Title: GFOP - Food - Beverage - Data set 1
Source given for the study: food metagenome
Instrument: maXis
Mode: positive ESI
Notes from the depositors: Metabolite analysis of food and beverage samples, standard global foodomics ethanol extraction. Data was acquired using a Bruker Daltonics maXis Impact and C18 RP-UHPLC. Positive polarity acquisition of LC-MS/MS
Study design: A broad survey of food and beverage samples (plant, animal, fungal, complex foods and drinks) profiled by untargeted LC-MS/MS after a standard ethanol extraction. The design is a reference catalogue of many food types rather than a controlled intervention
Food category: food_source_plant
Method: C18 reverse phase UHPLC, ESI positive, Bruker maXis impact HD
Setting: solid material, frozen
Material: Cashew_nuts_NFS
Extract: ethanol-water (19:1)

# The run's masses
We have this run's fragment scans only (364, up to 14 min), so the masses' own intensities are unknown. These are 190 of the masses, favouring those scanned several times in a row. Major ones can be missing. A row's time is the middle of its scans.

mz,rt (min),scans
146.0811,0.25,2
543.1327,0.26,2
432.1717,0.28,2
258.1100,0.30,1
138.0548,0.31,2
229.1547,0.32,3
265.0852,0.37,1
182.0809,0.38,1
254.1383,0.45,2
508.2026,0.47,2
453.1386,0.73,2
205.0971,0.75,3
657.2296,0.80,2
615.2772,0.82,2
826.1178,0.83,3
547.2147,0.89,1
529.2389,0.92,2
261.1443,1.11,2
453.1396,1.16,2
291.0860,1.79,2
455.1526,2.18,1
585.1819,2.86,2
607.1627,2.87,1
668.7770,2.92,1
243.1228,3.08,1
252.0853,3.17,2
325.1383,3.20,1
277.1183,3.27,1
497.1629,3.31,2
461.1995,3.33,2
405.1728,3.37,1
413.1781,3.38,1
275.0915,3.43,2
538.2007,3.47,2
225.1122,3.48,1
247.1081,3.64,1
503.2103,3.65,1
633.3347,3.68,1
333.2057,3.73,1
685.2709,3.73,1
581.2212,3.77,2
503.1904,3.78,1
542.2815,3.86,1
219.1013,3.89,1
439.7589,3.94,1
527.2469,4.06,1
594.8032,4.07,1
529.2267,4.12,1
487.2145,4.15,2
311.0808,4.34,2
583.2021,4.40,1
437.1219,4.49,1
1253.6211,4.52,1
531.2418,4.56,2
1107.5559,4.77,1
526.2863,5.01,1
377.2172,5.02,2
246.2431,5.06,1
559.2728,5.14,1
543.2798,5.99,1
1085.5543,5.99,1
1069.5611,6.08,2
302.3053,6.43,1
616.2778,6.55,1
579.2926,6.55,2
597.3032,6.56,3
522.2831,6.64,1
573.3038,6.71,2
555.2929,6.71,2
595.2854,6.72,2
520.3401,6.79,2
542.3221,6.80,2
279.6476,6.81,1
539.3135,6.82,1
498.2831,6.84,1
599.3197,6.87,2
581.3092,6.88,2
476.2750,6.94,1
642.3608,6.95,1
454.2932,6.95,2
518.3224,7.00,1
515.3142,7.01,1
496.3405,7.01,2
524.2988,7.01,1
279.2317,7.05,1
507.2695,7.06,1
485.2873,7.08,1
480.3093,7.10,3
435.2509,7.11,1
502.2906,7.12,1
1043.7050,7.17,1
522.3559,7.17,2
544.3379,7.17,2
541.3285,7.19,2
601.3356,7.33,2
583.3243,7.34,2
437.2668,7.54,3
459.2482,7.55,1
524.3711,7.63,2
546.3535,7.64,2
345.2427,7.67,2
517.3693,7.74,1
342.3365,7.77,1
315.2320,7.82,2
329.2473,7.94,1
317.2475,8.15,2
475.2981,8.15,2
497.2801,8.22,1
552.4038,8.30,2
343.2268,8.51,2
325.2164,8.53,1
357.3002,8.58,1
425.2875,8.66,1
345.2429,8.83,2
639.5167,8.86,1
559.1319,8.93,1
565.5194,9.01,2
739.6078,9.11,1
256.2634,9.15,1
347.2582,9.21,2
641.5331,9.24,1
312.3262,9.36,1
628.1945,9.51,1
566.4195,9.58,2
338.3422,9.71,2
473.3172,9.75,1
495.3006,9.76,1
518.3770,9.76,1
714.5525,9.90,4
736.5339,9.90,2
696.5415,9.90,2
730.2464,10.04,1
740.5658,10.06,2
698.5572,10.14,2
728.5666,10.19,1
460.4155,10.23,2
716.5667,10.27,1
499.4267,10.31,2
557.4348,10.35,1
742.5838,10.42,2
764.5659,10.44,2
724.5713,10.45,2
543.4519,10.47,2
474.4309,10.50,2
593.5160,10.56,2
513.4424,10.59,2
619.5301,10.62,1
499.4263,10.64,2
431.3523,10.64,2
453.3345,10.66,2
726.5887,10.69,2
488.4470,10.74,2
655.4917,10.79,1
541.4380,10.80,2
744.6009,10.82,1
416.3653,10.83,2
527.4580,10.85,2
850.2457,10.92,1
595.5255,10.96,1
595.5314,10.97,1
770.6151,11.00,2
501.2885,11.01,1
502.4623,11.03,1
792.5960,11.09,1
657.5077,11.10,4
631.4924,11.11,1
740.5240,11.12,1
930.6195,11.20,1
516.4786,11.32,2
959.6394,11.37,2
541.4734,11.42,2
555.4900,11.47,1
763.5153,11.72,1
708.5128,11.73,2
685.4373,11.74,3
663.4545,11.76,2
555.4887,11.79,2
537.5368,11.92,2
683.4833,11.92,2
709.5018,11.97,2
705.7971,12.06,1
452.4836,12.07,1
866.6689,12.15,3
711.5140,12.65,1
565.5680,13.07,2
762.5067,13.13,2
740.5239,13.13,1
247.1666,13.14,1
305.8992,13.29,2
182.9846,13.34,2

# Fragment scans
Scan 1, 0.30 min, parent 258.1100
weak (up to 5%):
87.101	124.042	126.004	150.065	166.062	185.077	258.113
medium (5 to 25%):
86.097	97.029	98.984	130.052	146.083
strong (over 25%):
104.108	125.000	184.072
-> Level 2: Glycero-3-phosphocholine | C8H20NO6P | [M+H]+ | C[N+](C)(C)CCOP(=O)([O-])OCC(O)CO No standard was run, so an isomer is possible.

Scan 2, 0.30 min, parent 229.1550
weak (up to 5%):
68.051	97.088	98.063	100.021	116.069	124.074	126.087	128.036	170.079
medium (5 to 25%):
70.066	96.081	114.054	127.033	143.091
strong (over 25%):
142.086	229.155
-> [M]+ of C11H21N2O3, probably Tmap, CC(C(=O)N1CCCC1C(=O)[O-])[N+](C)(C)C. A better scan would help confirm this. (p = 0.73).
Possible structures for C11H20N2O3 [M]+ (probability): Tmap, CC(C(=O)N1CCCC1C(=O)[O-])[N+](C)(C)C (0.73) | not listed (0.27)

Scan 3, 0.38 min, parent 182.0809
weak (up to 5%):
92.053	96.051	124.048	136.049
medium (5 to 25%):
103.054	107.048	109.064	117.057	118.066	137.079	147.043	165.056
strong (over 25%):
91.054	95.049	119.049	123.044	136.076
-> [M+H]+ of Tyrosine (C9H11NO3); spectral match. NC(Cc1ccc(O)cc1)C(=O)O

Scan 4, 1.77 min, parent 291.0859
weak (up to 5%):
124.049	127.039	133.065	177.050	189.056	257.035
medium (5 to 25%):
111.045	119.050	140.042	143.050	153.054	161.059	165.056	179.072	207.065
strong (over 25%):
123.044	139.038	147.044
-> Neutral formula C15H14O6 ([M+H]+); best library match epicatechin, SMILES Oc1cc(O)c2c(c1)OC(c1ccc(O)c(O)c1)C(O)C2. Could also be 3`,4,4`,5,7-Pentahydroxyflavan (Oc1cc(O)c2c(c1)OC(c1ccc(O)c(O)c1)CC2O).

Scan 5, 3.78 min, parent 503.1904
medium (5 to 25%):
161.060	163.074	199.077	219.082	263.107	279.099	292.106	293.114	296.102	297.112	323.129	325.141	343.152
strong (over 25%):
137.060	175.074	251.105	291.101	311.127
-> [M+H-H2O]+ of C26H32O11; a weak lead is Dehydrodiconiferyl alcohol 4-O-beta-D-glucopyranoside, COc1cc(C2Oc3c(OC)cc(C=CCO)cc3C2CO)ccc1OC1OC(CO)C(O)C(O)C1O or something close to it. A better scan would help confirm this. (p = 0.52)

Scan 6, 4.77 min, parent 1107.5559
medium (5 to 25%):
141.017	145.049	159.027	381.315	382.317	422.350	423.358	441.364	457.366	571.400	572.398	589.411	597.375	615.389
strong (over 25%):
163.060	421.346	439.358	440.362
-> Level 3: C53H86O24 | [M+H]+ | OC1C(CO)OC(OC2C(O)COC(OC3C(O)C(C)(C)CC4C5=CCC6C7(C)CCC(OC8OC(C(=O)O)C(O)C(O)C8OC8OC(CO)C(O)C(O)C8O)C(C)(CO)C7CCC6(C)C5(C)CCC43C)C2O)C(O)C1O or isomer

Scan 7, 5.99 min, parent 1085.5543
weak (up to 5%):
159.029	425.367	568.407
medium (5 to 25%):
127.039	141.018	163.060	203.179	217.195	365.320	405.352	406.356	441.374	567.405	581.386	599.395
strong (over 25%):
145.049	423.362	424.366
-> Likely CC1=C(O)C(=O)CC(OC2CC(C)(C)CC3C4=CCC5C6(C)CCC(OC7OC(C(=O)O)C(O)C(O)C7OC7OC(CO)C(O)C(O)C7OC7OC(CO)C(O)C(O)C7O)C(C)(CO)C6CCC5(C)C4(C)CCC23C)O1 or a close isomer (C54H84O22, [M+H]+). (p = 0.70)

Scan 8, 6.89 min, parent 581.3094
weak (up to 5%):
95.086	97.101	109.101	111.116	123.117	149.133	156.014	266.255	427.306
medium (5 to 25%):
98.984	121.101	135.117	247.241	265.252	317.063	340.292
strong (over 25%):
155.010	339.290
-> Tentatively the lipid LPI 18:1 (C27H51O12P, [M+H-H2O]+). (p = 0.54)

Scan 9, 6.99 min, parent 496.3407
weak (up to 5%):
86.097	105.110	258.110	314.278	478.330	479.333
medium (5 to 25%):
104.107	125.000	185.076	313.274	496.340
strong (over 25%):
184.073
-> Fragments are those of a lysophosphatidylcholine. Mass fits LPC 16:0, C24H50NO7P, as [M+H]+. The spectrum gives chain length, not branching or attachment site.

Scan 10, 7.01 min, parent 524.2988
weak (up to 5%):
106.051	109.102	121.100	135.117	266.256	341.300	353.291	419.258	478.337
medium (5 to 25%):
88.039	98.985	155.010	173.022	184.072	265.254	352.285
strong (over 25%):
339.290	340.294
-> Tentatively the lipid LPS 18:1 (C24H46NO9P, [M+H]+). (p = 0.66)

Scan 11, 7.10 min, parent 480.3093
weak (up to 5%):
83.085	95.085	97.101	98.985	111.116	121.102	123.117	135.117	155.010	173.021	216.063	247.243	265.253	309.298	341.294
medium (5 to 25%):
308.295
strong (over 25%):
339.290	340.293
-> LPE 18:1, C23H46NO7P, [M+H]+; lysophosphatidylethanolamine by its class-specific fragments.

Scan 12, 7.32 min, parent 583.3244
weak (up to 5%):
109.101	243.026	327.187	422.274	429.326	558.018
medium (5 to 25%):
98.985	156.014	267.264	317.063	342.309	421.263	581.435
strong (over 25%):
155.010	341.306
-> Probably LPI 18:0, C27H53O12P, as [M+H-H2O]+. (p = 0.77)

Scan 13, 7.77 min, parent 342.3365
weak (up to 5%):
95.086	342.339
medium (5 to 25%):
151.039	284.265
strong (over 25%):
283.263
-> Likely hexadecanoylcholine, CCCCCCCCCCCCCCCC(=O)OCC[N+](C)(C)C or a close isomer (C21H44NO2, [M]+). (p = 0.72)

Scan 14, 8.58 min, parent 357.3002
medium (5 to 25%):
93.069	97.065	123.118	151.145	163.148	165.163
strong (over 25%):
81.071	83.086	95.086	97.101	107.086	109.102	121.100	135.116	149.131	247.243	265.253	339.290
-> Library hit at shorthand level: MG 18:1 | C21H40O4 | [M+H]+.

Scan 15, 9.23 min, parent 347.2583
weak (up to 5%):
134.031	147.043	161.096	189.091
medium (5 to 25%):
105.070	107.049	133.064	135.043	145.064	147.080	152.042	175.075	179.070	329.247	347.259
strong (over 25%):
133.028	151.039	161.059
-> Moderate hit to Ginkgolic acid, CCCCCCC=CCCCCCCCc1cccc(O)c1C(=O)O; C22H34O3 as [M+H]+. The formula is firmer than the structure. Chain, branch and double-bond positions are not determined.

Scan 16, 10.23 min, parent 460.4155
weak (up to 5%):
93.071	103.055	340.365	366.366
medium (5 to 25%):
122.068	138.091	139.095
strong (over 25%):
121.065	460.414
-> Likely N-Docosanoyltyramine, CCCCCCCCCCCCCCCCCCCCCC(=O)NCCc1ccc(O)cc1 or a close isomer (C30H53NO2, [M+H]+). (p = 0.83). Likely class: Phenols.
Possible structures for C30H53NO2 [M+H]+ (probability): N-Docosanoyltyramine, CCCCCCCCCCCCCCCCCCCCCC(=O)NCCc1ccc(O)cc1 (0.50) | not listed (0.50)

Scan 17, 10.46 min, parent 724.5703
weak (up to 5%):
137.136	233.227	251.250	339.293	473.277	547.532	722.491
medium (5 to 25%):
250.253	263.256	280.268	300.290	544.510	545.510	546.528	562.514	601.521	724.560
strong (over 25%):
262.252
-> Tentatively the lipid HexCer 36:3;O2 (C42H77NO8, [M+H]+). (p = 0.62)

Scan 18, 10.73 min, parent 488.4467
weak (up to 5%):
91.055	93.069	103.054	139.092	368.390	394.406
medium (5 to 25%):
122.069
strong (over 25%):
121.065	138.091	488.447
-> [M+H]+, C32H57NO2, C(CCCCCC)CCCCCCCCCCCCCCCCC(=O)NCCc1ccc(O)cc1, N-Tetracosanoyltyramine [level 2] Chain, branch and double-bond positions are not determined.

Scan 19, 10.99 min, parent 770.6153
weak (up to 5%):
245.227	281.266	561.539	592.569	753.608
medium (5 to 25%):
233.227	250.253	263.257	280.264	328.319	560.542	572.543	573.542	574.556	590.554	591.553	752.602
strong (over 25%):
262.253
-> Lipid HexCer 38:2;O3 (C44H83NO9, [M+H]+); chains and positions are not fixed. (p = 0.99)

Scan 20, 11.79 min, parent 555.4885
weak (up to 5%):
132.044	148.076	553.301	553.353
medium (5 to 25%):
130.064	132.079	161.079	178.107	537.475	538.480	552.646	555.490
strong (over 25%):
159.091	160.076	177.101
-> Likely N-[2-(5-hydroxy-1H-indol-3-yl)ethyl]hexacosanamide, CCCCCCCCCCCCCCCCCCCCCCCCCC(=O)NCCc1c[nH]c2ccc(O)cc12 or a close isomer (C36H62N2O2, [M+H]+). (p = 0.77)

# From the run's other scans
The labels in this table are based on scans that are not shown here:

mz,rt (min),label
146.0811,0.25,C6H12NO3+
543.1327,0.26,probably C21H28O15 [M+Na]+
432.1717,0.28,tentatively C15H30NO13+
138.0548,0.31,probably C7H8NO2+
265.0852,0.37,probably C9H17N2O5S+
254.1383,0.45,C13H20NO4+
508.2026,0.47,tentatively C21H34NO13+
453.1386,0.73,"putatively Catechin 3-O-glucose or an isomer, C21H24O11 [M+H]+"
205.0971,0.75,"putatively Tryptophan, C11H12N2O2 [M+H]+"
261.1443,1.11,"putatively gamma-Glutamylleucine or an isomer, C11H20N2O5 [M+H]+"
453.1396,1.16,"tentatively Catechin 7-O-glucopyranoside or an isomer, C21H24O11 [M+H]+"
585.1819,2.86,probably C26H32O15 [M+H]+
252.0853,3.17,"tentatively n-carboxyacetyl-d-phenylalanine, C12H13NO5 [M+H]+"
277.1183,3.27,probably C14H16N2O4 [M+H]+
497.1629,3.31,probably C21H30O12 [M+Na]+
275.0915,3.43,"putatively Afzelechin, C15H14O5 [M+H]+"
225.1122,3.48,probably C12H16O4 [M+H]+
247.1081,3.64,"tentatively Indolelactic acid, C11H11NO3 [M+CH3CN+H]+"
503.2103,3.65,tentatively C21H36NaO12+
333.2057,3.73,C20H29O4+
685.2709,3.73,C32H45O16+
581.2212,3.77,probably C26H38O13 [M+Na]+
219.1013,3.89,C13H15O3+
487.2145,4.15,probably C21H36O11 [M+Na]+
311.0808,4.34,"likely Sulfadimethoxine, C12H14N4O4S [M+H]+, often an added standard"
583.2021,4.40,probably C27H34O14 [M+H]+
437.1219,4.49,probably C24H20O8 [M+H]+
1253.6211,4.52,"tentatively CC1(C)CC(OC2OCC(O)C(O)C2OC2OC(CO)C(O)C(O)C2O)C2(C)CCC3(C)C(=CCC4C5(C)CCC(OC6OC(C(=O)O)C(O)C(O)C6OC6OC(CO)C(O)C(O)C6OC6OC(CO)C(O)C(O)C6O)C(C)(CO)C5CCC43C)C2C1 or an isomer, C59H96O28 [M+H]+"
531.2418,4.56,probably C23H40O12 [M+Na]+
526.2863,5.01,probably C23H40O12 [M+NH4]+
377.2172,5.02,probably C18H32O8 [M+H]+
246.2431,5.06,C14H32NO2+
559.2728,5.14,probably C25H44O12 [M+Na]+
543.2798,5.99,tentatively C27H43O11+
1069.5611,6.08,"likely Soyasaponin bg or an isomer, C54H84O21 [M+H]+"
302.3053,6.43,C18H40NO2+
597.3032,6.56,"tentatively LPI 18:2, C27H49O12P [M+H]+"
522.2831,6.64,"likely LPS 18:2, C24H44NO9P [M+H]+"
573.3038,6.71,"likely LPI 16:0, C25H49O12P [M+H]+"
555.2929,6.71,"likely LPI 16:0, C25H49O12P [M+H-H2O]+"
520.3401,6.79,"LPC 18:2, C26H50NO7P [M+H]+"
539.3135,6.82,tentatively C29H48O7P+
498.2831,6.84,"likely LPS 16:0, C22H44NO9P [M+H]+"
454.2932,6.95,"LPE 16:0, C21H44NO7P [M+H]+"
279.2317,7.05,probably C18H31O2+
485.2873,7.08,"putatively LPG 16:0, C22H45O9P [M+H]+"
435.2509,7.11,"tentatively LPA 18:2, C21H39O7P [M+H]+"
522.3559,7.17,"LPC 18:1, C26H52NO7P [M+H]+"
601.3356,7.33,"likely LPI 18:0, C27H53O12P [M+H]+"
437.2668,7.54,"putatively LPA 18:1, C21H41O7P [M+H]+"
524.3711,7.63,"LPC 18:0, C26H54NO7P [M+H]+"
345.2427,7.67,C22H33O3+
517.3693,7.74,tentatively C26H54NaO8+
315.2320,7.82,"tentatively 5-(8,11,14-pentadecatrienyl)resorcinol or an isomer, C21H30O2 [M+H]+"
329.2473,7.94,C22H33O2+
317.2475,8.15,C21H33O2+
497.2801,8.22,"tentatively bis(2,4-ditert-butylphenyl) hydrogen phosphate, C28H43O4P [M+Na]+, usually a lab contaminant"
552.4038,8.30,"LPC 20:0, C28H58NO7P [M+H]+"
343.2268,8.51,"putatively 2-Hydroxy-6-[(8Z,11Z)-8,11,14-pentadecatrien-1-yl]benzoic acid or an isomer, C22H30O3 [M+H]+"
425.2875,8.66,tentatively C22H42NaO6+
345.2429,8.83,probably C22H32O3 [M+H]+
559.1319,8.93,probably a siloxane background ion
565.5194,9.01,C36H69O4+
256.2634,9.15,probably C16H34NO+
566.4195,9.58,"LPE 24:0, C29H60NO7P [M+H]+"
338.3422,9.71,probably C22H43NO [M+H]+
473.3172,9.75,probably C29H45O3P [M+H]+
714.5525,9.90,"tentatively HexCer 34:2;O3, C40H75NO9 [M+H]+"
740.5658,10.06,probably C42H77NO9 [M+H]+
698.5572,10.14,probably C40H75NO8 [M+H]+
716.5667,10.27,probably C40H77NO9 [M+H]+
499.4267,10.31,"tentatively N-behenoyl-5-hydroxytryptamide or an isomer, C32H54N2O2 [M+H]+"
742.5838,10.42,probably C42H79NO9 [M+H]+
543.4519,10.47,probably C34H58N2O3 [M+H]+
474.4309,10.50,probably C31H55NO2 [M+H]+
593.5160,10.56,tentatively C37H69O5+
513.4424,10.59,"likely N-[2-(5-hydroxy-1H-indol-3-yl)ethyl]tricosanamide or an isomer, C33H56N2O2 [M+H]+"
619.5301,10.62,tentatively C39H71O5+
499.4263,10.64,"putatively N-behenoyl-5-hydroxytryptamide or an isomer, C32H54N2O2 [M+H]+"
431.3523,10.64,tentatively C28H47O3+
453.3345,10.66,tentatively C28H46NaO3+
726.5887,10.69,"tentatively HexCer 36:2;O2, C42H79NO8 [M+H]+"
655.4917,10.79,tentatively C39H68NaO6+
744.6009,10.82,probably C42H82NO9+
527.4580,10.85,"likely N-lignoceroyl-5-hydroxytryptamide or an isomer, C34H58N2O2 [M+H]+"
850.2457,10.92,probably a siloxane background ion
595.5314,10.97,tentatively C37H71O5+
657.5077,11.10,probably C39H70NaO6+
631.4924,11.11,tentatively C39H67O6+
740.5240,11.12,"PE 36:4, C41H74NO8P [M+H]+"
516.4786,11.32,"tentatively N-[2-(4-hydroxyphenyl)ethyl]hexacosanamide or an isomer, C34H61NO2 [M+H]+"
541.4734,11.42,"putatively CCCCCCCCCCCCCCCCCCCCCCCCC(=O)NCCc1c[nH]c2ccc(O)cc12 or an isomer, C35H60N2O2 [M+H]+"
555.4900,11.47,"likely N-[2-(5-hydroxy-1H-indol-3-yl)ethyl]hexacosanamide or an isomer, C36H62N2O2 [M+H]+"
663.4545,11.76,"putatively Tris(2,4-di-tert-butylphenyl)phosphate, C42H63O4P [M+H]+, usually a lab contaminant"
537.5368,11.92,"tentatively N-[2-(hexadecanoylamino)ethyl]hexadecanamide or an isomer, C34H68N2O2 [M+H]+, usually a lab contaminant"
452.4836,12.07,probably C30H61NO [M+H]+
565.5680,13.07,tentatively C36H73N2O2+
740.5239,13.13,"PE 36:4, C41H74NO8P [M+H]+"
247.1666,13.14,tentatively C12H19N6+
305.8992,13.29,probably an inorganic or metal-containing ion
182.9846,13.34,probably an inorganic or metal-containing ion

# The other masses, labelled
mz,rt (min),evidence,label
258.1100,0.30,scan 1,"putatively Glycero-3-phosphocholine, C8H20NO6P [M+H]+"
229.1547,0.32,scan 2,"likely Tmap, C11H21N2O3 [M]+"
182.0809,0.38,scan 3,"putatively Tyrosine, C9H11NO3 [M+H]+"
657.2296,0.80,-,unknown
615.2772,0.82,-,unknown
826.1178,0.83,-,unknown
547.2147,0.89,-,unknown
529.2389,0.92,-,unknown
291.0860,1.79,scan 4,"putatively epicatechin or an isomer, C15H14O6 [M+H]+"
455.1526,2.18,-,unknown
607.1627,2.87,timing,probably [M+Na]+ of the molecule that gives 585.1819 (C26H32O15)
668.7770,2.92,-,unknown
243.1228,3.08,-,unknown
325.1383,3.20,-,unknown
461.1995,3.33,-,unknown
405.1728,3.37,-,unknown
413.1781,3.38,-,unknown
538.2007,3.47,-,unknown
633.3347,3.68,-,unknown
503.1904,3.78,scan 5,"tentatively Dehydrodiconiferyl alcohol 4-O-beta-D-glucopyranoside or an isomer, C26H32O11 [M+H-H2O]+"
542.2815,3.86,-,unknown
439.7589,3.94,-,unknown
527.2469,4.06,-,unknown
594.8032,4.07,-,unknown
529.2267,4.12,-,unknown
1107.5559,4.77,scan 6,"tentatively CC1(C)CC2C3=CCC4C5(C)CCC(OC6OC(C(=O)O)C(O)C(O)C6OC6OC(CO)C(O)C(O)C6O)C(C)(CO)C5CCC4(C)C3(C)CCC2(C)C(OC2OCC(O)C(OC3OC(CO)C(O)C(O)C3O)C2O)C1O or an isomer, C53H86O24 [M+H]+"
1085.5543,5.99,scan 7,"likely CC1=C(O)C(=O)CC(OC2CC(C)(C)CC3C4=CCC5C6(C)CCC(OC7OC(C(=O)O)C(O)C(O)C7OC7OC(CO)C(O)C(O)C7OC7OC(CO)C(O)C(O)C7O)C(C)(CO)C6CCC5(C)C4(C)CCC23C)O1 or an isomer, C54H84O22 [M+H]+"
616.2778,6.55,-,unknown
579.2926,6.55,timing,probably [M+H-H2O]+ of the molecule that gives 597.3032 (tentatively LPI 18:2)
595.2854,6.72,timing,probably [M+Na]+ of the molecule that gives 573.3038 (likely LPI 16:0)
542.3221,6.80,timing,probably [M+Na]+ of the molecule that gives 520.3401 (LPC 18:2)
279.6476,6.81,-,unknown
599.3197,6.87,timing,probably [M+H]+ of the molecule that gives 581.3092 (tentatively LPI 18:1)
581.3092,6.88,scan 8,"tentatively LPI 18:1, C27H51O12P [M+H-H2O]+"
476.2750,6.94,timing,probably [M+Na]+ of the molecule that gives 454.2932 (LPE 16:0)
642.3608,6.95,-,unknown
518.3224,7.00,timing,probably [M+Na]+ of the molecule that gives 496.3405 (LPC 16:0)
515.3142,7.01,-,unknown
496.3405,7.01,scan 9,"LPC 16:0, C24H50NO7P [M+H]+"
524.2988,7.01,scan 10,"tentatively LPS 18:1, C24H46NO9P [M+H]+"
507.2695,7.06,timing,probably [M+Na]+ of the molecule that gives 485.2873 (putatively LPG 16:0)
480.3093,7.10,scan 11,"LPE 18:1, C23H46NO7P [M+H]+"
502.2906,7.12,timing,probably [M+Na]+ of the molecule that gives 480.3093 (LPE 18:1)
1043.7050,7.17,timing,probably [2M+H]+ of the molecule that gives 522.3559 (LPC 18:1)
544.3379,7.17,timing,probably [M+Na]+ of the molecule that gives 522.3559 (LPC 18:1)
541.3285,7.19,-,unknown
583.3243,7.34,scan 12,"likely LPI 18:0, C27H53O12P [M+H-H2O]+"
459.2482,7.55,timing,probably [M+Na]+ of the molecule that gives 437.2668 (putatively LPA 18:1)
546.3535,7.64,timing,probably [M+Na]+ of the molecule that gives 524.3711 (LPC 18:0)
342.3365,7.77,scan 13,"likely hexadecanoylcholine or an isomer, C21H44NO2 [M]+"
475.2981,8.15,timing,"probably [M+H]+ of the molecule that gives 497.2801 (C28H43O4P), usually a lab contaminant"
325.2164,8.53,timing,probably [M+H-H2O]+ of the molecule that gives 343.2268 (C22H30O3)
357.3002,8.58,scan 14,"putatively MG 18:1, C21H40O4 [M+H]+"
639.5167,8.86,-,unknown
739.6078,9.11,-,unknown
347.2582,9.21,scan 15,"tentatively Ginkgolic acid or an isomer, C22H34O3 [M+H]+"
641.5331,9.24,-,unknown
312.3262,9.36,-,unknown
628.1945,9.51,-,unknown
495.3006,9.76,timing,probably [M+Na]+ of the molecule that gives 473.3172 (C29H45O3P)
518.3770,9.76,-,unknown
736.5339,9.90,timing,probably [M+Na]+ of the molecule that gives 714.5525 (tentatively HexCer 34:2;O3)
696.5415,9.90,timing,probably [M+H-H2O]+ of the molecule that gives 714.5525 (tentatively HexCer 34:2;O3)
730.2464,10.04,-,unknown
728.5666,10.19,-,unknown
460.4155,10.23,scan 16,"likely N-Docosanoyltyramine or an isomer, C30H53NO2 [M+H]+"
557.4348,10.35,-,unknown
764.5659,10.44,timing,probably [M+Na]+ of the molecule that gives 742.5838 (C42H79NO9)
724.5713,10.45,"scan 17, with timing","tentatively HexCer 36:3;O2, C42H77NO8 [M+H]+, though it may just be [M+H-H2O]+ of the molecule that gives 742.5838 (C42H79NO9)"
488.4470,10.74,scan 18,"putatively N-Tetracosanoyltyramine or an isomer, C32H57NO2 [M+H]+"
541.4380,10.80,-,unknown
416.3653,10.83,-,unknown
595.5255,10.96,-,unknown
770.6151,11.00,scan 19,"HexCer 38:2;O3, C44H83NO9 [M+H]+"
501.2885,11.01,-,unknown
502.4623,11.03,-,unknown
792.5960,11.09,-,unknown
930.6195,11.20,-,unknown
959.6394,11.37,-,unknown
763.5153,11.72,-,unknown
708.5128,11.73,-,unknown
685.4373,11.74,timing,"probably [M+Na]+ of the molecule that gives 663.4545 (putatively Tris(2,4-di-tert-butylphenyl)phosphate), usually a lab contaminant"
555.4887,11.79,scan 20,"likely N-[2-(5-hydroxy-1H-indol-3-yl)ethyl]hexacosanamide or an isomer, C36H62N2O2 [M+H]+"
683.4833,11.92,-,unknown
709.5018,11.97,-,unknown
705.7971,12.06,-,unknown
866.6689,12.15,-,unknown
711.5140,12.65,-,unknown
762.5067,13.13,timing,probably [M+Na]+ of the molecule that gives 740.5239 (PE 36:4)

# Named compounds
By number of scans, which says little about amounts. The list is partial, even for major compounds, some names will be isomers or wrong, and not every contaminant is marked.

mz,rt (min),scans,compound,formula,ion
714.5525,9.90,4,tentatively HexCer 34:2;O3,C40H75NO9,[M+H]+
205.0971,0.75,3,putatively Tryptophan,C11H12N2O2,[M+H]+
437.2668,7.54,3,putatively LPA 18:1,C21H41O7P,[M+H]+
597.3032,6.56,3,tentatively LPI 18:2,C27H49O12P,[M+H]+
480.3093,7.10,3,LPE 18:1,C23H46NO7P,[M+H]+
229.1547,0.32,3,likely Tmap,C11H21N2O3,[M]+
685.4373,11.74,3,"putatively Tris(2,4-di-tert-butylphenyl)phosphate, usually a lab contaminant",C42H63O4P,probably [M+Na]+
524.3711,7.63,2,LPC 18:0,C26H54NO7P,[M+H]+
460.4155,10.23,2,likely N-Docosanoyltyramine or an isomer,C30H53NO2,[M+H]+
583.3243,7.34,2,likely LPI 18:0,C27H53O12P,[M+H-H2O]+
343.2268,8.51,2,"putatively 2-Hydroxy-6-[(8Z,11Z)-8,11,14-pentadecatrien-1-yl]benzoic acid or an isomer",C22H30O3,[M+H]+
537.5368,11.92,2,"tentatively N-[2-(hexadecanoylamino)ethyl]hexadecanamide or an isomer, usually a lab contaminant",C34H68N2O2,[M+H]+
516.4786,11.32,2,tentatively N-[2-(4-hydroxyphenyl)ethyl]hexacosanamide or an isomer,C34H61NO2,[M+H]+
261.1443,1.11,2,putatively gamma-Glutamylleucine or an isomer,C11H20N2O5,[M+H]+
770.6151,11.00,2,HexCer 38:2;O3,C44H83NO9,[M+H]+
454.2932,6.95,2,LPE 16:0,C21H44NO7P,[M+H]+
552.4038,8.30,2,LPC 20:0,C28H58NO7P,[M+H]+
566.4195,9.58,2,LPE 24:0,C29H60NO7P,[M+H]+
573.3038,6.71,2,likely LPI 16:0,C25H49O12P,[M+H]+
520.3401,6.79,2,LPC 18:2,C26H50NO7P,[M+H]+
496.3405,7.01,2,LPC 16:0,C24H50NO7P,[M+H]+
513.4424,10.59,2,likely N-[2-(5-hydroxy-1H-indol-3-yl)ethyl]tricosanamide or an isomer,C33H56N2O2,[M+H]+
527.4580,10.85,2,likely N-lignoceroyl-5-hydroxytryptamide or an isomer,C34H58N2O2,[M+H]+
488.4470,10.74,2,putatively N-Tetracosanoyltyramine or an isomer,C32H57NO2,[M+H]+
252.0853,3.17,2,tentatively n-carboxyacetyl-d-phenylalanine,C12H13NO5,[M+H]+
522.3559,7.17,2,LPC 18:1,C26H52NO7P,[M+H]+
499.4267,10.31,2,tentatively N-behenoyl-5-hydroxytryptamide or an isomer,C32H54N2O2,[M+H]+
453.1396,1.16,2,tentatively Catechin 7-O-glucopyranoside or an isomer,C21H24O11,[M+H]+
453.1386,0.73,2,putatively Catechin 3-O-glucose or an isomer,C21H24O11,[M+H]+
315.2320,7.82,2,"tentatively 5-(8,11,14-pentadecatrienyl)resorcinol or an isomer",C21H30O2,[M+H]+
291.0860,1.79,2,putatively epicatechin or an isomer,C15H14O6,[M+H]+
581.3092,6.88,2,tentatively LPI 18:1,C27H51O12P,[M+H-H2O]+
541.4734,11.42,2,putatively CCCCCCCCCCCCCCCCCCCCCCCCC(=O)NCCc1c[nH]c2ccc(O)cc12 or an isomer,C35H60N2O2,[M+H]+
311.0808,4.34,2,"likely Sulfadimethoxine, often an added standard",C12H14N4O4S,[M+H]+
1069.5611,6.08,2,likely Soyasaponin bg or an isomer,C54H84O21,[M+H]+
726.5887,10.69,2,tentatively HexCer 36:2;O2,C42H79NO8,[M+H]+
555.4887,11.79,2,likely N-[2-(5-hydroxy-1H-indol-3-yl)ethyl]hexacosanamide or an isomer,C36H62N2O2,[M+H]+
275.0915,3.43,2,putatively Afzelechin,C15H14O5,[M+H]+
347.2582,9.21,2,tentatively Ginkgolic acid or an isomer,C22H34O3,[M+H]+
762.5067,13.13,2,PE 36:4,C41H74NO8P,probably [M+Na]+
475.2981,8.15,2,"tentatively bis(2,4-ditert-butylphenyl) hydrogen phosphate, usually a lab contaminant",C28H43O4P,probably [M+H]+
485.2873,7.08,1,putatively LPG 16:0,C22H45O9P,[M+H]+
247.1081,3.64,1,tentatively Indolelactic acid,C11H11NO3,[M+CH3CN+H]+
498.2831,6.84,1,likely LPS 16:0,C22H44NO9P,[M+H]+
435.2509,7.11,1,tentatively LPA 18:2,C21H39O7P,[M+H]+
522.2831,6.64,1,likely LPS 18:2,C24H44NO9P,[M+H]+
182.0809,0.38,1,putatively Tyrosine,C9H11NO3,[M+H]+
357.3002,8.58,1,putatively MG 18:1,C21H40O4,[M+H]+
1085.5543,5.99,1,likely CC1=C(O)C(=O)CC(OC2CC(C)(C)CC3C4=CCC5C6(C)CCC(OC7OC(C(=O)O)C(O)C(O)C7OC7OC(CO)C(O)C(O)C7OC7OC(CO)C(O)C(O)C7O)C(C)(CO)C6CCC5(C)C4(C)CCC23C)O1 or an isomer,C54H84O22,[M+H]+
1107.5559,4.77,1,tentatively CC1(C)CC2C3=CCC4C5(C)CCC(OC6OC(C(=O)O)C(O)C(O)C6OC6OC(CO)C(O)C(O)C6O)C(C)(CO)C5CCC4(C)C3(C)CCC2(C)C(OC2OCC(O)C(OC3OC(CO)C(O)C(O)C3O)C2O)C1O or an isomer,C53H86O24,[M+H]+
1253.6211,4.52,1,tentatively CC1(C)CC(OC2OCC(O)C(O)C2OC2OC(CO)C(O)C(O)C2O)C2(C)CCC3(C)C(=CCC4C5(C)CCC(OC6OC(C(=O)O)C(O)C(O)C6OC6OC(CO)C(O)C(O)C6OC6OC(CO)C(O)C(O)C6O)C(C)(CO)C5CCC43C)C2C1 or an isomer,C59H96O28,[M+H]+
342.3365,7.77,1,likely hexadecanoylcholine or an isomer,C21H44NO2,[M]+
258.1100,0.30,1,putatively Glycero-3-phosphocholine,C8H20NO6P,[M+H]+
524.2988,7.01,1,tentatively LPS 18:1,C24H46NO9P,[M+H]+
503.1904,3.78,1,tentatively Dehydrodiconiferyl alcohol 4-O-beta-D-glucopyranoside or an isomer,C26H32O11,[M+H-H2O]+